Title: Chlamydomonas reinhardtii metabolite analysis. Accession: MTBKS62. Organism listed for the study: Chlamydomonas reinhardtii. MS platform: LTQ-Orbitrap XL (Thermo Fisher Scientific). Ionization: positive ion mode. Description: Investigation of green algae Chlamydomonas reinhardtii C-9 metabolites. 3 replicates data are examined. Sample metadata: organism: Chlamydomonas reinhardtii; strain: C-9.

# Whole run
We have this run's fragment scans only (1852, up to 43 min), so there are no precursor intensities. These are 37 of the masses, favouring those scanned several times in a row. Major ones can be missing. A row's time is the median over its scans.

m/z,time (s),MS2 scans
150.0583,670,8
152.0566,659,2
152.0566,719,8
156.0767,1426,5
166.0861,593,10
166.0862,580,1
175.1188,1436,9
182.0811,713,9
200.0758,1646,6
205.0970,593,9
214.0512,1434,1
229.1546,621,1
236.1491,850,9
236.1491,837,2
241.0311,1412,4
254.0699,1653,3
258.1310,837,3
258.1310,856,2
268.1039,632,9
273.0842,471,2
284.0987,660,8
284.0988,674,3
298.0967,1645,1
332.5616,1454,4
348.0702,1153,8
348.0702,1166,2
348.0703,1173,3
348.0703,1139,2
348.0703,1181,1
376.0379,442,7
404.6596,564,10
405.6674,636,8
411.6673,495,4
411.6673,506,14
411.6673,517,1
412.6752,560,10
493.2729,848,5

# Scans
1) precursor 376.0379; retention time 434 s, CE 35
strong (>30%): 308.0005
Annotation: Likely Prochloraz, CCCN(CCOc1c(Cl)cc(Cl)cc1Cl)C(=O)n1ccnc1 (C15H16Cl3N3O2, [M+H]+). A better scan would help confirm this. (p = 0.78).
Annotated peaks: 308.0005 C12H13Cl3NO2+ (*C(=O)N(CCC)CCOc1c(Cl)cc(Cl)cc1Cl)
Possible structures for C15H16Cl3N3O2 [M+H]+ (probability): Prochloraz, CCCN(CCOc1c(Cl)cc(Cl)cc1Cl)C(=O)n1ccnc1, p=78%; CC(C)N(CCOc1c(Cl)cc(Cl)cc1Cl)C(=O)n1ccnc1, p=3%; other, p=19%

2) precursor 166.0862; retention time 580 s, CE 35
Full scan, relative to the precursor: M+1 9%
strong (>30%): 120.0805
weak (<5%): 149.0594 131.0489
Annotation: Best structure, with high confidence: Phenylalanine, NC(Cc1ccccc1)C(=O)O (C9H11NO2, [M+H]+). (p = 0.93).
Annotated peaks: 120.0805 C8H10N+ phenylalanine immonium
Possible structures for C9H11NO2 [M+H]+ (probability): Phenylalanine, NC(Cc1ccccc1)C(=O)O, p=93%; other, p=7%

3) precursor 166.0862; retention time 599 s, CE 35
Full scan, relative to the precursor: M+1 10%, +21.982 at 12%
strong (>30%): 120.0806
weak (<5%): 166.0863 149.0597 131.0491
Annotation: Best structure, with high confidence: Phenylalanine, NC(Cc1ccccc1)C(=O)O (C9H11NO2, [M+H]+). (p = 0.93).
Annotated peaks: 120.0806 C8H10N+ phenylalanine immonium; 166.0863 C9H12NO2+ (precursor)
Possible structures for C9H11NO2 [M+H]+ (probability): Phenylalanine, NC(Cc1ccccc1)C(=O)O, p=93%; other, p=7%

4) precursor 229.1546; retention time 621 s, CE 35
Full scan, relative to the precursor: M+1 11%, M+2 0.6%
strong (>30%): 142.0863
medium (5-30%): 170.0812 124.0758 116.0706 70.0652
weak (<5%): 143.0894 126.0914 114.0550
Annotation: Tentatively Tmap, CC(C(=O)N1CCCC1C(=O)[O-])[N+](C)(C)C (C11H21N2O3, [M]+). (p = 0.69).
Annotated peaks: 70.0652 C4H8N+; 116.0706 C5H10NO2+; 124.0758 C7H10NO+; 142.0863 C7H12NO2+; 170.0812 C8H12NO3+
Possible structures for C11H20N2O3 [M]+ (probability): Tmap, CC(C(=O)N1CCCC1C(=O)[O-])[N+](C)(C)C, p=69%; other, p=31%

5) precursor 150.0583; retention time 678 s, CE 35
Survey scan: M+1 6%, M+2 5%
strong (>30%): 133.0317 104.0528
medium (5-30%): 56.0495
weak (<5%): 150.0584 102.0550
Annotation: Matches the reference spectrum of Methionine. Formula C5H11NO2S, ion [M+H]+, structure CSCCC(N)C(=O)O.
Annotated peaks: 56.0495 C3H6N+; 102.0550 C4H8NO2+; 104.0528 C4H10NS+; 133.0317 C5H9O2S+; 150.0584 C5H12NO2S+ (precursor)

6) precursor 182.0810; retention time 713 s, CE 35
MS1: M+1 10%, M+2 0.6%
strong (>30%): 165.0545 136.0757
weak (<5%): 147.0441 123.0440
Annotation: Likely formula C9H11NO3 ([M+H]+, ion C9H12NO3+). (p = 0.83).
Annotated peaks: 136.0757 C8H10NO+; 165.0545 C9H9O3+
Possible structures for C9H11NO3 [M+H]+ (probability): Tyrosine, NC(Cc1ccc(O)cc1)C(=O)O, p=34%; other, p=66%

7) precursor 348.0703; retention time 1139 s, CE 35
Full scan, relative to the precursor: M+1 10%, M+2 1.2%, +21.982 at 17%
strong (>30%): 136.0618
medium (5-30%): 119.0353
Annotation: Likely formula C10H14N5O7P ([M+H]+, ion C10H15N5O7P+). (p = 0.71).
Annotated peaks: 119.0353 C5H3N4+; 136.0618 C5H6N5+
Possible structures for C10H14N5O7P [M+H]+ (probability): 2'-Adenylic acid, Nc1ncnc2c1ncn2C1OC(CO)C(O)C1OP(=O)(O)O, p=26%; adenosine 5'-monophosphate, Nc1ncnc2c1ncn2C1OC(COP(=O)(O)O)C(O)C1O, p=4%; other, p=70%

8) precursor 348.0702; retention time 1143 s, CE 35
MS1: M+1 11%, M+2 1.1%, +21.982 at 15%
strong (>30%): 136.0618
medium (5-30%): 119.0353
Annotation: Tentatively adenosine 5'-monophosphate, Nc1ncnc2c1ncn2C1OC(COP(=O)(O)O)C(O)C1O (C10H14N5O7P, [M+H]+). (p = 0.57).
Annotated peaks: 119.0353 C5H3N4+; 136.0618 C5H6N5+
Possible structures for C10H14N5O7P [M+H]+ (probability): adenosine 5'-monophosphate, Nc1ncnc2c1ncn2C1OC(COP(=O)(O)O)C(O)C1O, p=57%; 3'-AMP, Nc1ncnc2c1ncn2C1OC(CO)C(OP(=O)(O)O)C1O, p=5%; 2'-Adenylic acid, Nc1ncnc2c1ncn2C1OC(CO)C(O)C1OP(=O)(O)O, p=4%; other, p=34%

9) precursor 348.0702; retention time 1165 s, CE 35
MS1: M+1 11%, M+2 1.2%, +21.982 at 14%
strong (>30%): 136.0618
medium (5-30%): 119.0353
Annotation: Likely formula C10H14N5O7P ([M+H]+, ion C10H15N5O7P+). (p = 0.71).
Annotated peaks: 119.0353 C5H3N4+; 136.0618 C5H6N5+
Possible structures for C10H14N5O7P [M+H]+ (probability): 2'-Adenylic acid, Nc1ncnc2c1ncn2C1OC(CO)C(O)C1OP(=O)(O)O, p=26%; adenosine 5'-monophosphate, Nc1ncnc2c1ncn2C1OC(COP(=O)(O)O)C(O)C1O, p=4%; other, p=70%

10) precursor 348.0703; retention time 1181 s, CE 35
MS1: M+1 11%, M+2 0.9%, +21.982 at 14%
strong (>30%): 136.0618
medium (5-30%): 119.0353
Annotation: Tentatively adenosine 5'-monophosphate, Nc1ncnc2c1ncn2C1OC(COP(=O)(O)O)C(O)C1O (C10H14N5O7P, [M+H]+). (p = 0.57).
Annotated peaks: 119.0353 C5H3N4+; 136.0618 C5H6N5+
Possible structures for C10H14N5O7P [M+H]+ (probability): adenosine 5'-monophosphate, Nc1ncnc2c1ncn2C1OC(COP(=O)(O)O)C(O)C1O, p=57%; 3'-AMP, Nc1ncnc2c1ncn2C1OC(CO)C(OP(=O)(O)O)C1O, p=5%; 2'-Adenylic acid, Nc1ncnc2c1ncn2C1OC(CO)C(O)C1OP(=O)(O)O, p=4%; other, p=34%

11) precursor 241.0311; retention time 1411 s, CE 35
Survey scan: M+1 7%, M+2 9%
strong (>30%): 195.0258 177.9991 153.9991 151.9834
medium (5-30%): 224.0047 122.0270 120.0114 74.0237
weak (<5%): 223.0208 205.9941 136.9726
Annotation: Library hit: Cystine; C6H12N2O4S2; [M+H]+; NC(CSSCC(N)C(=O)O)C(=O)O.
Annotated peaks: 74.0237 C2H4NO2+; 120.0114 C3H6NO2S+; 122.0270 C3H8NO2S+; 136.9726 C3H5O2S2+; 151.9834 C3H6NO2S2+; 153.9991 C3H8NO2S2+; 177.9991 C5H8NO2S2+; 195.0258 C5H11N2O2S2+; 205.9941 C6H8NO3S2+; 223.0208 C6H11N2O3S2+; 224.0047 C6H10NO4S2+

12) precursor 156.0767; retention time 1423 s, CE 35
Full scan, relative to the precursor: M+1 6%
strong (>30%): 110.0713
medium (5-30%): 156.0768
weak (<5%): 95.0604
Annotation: Best structure, with high confidence: histidine, NC(Cc1c[nH]cn1)C(=O)O (C6H9N3O2, [M+H]+). (p = 0.92).
Annotated peaks: 110.0713 C5H8N3+ histidine immonium; 156.0768 C6H10N3O2+ (precursor)
Possible structures for C6H9N3O2 [M+H]+ (probability): histidine, NC(Cc1c[nH]cn1)C(=O)O, p=92%; other, p=8%

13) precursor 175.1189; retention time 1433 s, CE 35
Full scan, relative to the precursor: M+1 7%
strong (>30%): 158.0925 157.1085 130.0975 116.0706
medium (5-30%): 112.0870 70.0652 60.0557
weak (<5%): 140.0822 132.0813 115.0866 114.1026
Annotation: Likely Arginine, NC(N)=NCCCC(N)C(=O)O (C6H14N4O2, [M+H]+). (p = 0.88). Class: Carboxylic acids and derivatives.
Annotated peaks: 70.0652 C4H8N+; 112.0870 C5H10N3+; 114.1026 C5H12N3+; 116.0706 C5H10NO2+ (*CCCC(N)C(=O)O); 130.0975 C5H12N3O+; 157.1085 C6H13N4O+; 158.0925 C6H12N3O2+
Possible structures for C6H14N4O2 [M+H]+ (probability): Arginine, NC(N)=NCCCC(N)C(=O)O, p=88%; other, p=12%

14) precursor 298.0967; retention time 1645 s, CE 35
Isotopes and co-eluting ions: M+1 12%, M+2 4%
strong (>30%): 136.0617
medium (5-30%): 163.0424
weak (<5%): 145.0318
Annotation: Best structure, with high confidence: 5'-methylthioadenosine, CSCC1OC(n2cnc3c(N)ncnc32)C(O)C1O (C11H15N5O3S, [M+H]+). (p = 0.96).
Annotated peaks: 136.0617 C5H6N5+ protonated adenine; 163.0424 C6H11O3S+ (*C1OC(CSC)C(O)C1O)
Possible structures for C11H15N5O3S [M+H]+ (probability): 5'-methylthioadenosine, CSCC1OC(n2cnc3c(N)ncnc32)C(O)C1O, p=96%; other, p=4%

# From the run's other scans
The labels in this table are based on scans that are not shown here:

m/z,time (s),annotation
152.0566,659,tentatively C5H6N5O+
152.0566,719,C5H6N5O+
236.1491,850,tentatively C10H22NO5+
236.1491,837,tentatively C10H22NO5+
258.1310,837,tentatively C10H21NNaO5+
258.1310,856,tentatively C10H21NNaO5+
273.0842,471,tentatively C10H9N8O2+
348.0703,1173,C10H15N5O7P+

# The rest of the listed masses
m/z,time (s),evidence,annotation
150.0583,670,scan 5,"putatively Methionine, C5H11NO2S [M+H]+"
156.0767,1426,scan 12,"histidine, C6H9N3O2 [M+H]+"
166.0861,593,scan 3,"Phenylalanine, C9H11NO2 [M+H]+"
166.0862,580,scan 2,"Phenylalanine, C9H11NO2 [M+H]+"
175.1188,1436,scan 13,"likely Arginine, C6H14N4O2 [M+H]+"
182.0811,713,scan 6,probably C9H11NO3 [M+H]+
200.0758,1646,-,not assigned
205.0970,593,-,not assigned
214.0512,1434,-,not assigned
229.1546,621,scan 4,"tentatively Tmap, C11H21N2O3 [M]+"
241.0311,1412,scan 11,"putatively Cystine, C6H12N2O4S2 [M+H]+"
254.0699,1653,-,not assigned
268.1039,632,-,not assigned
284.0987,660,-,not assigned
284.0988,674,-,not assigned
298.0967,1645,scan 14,"5'-methylthioadenosine, C11H15N5O3S [M+H]+"
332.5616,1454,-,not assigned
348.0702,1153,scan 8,"tentatively adenosine 5'-monophosphate, C10H14N5O7P [M+H]+"
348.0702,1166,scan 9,probably C10H14N5O7P [M+H]+
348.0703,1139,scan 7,probably C10H14N5O7P [M+H]+
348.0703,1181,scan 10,"tentatively adenosine 5'-monophosphate, C10H14N5O7P [M+H]+"
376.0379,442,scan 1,"likely Prochloraz, C15H16Cl3N3O2 [M+H]+"
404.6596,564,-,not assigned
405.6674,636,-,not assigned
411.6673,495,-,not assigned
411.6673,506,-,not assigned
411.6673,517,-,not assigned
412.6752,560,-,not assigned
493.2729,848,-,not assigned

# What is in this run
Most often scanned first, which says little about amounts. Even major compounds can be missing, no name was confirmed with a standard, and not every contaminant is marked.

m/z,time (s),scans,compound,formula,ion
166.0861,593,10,Phenylalanine,C9H11NO2,[M+H]+
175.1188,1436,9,likely Arginine,C6H14N4O2,[M+H]+
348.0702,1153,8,tentatively adenosine 5'-monophosphate,C10H14N5O7P,[M+H]+
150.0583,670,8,putatively Methionine,C5H11NO2S,[M+H]+
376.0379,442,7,likely Prochloraz,C15H16Cl3N3O2,[M+H]+
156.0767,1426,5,histidine,C6H9N3O2,[M+H]+
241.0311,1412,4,putatively Cystine,C6H12N2O4S2,[M+H]+
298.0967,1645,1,5'-methylthioadenosine,C11H15N5O3S,[M+H]+
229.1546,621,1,tentatively Tmap,C11H21N2O3,[M]+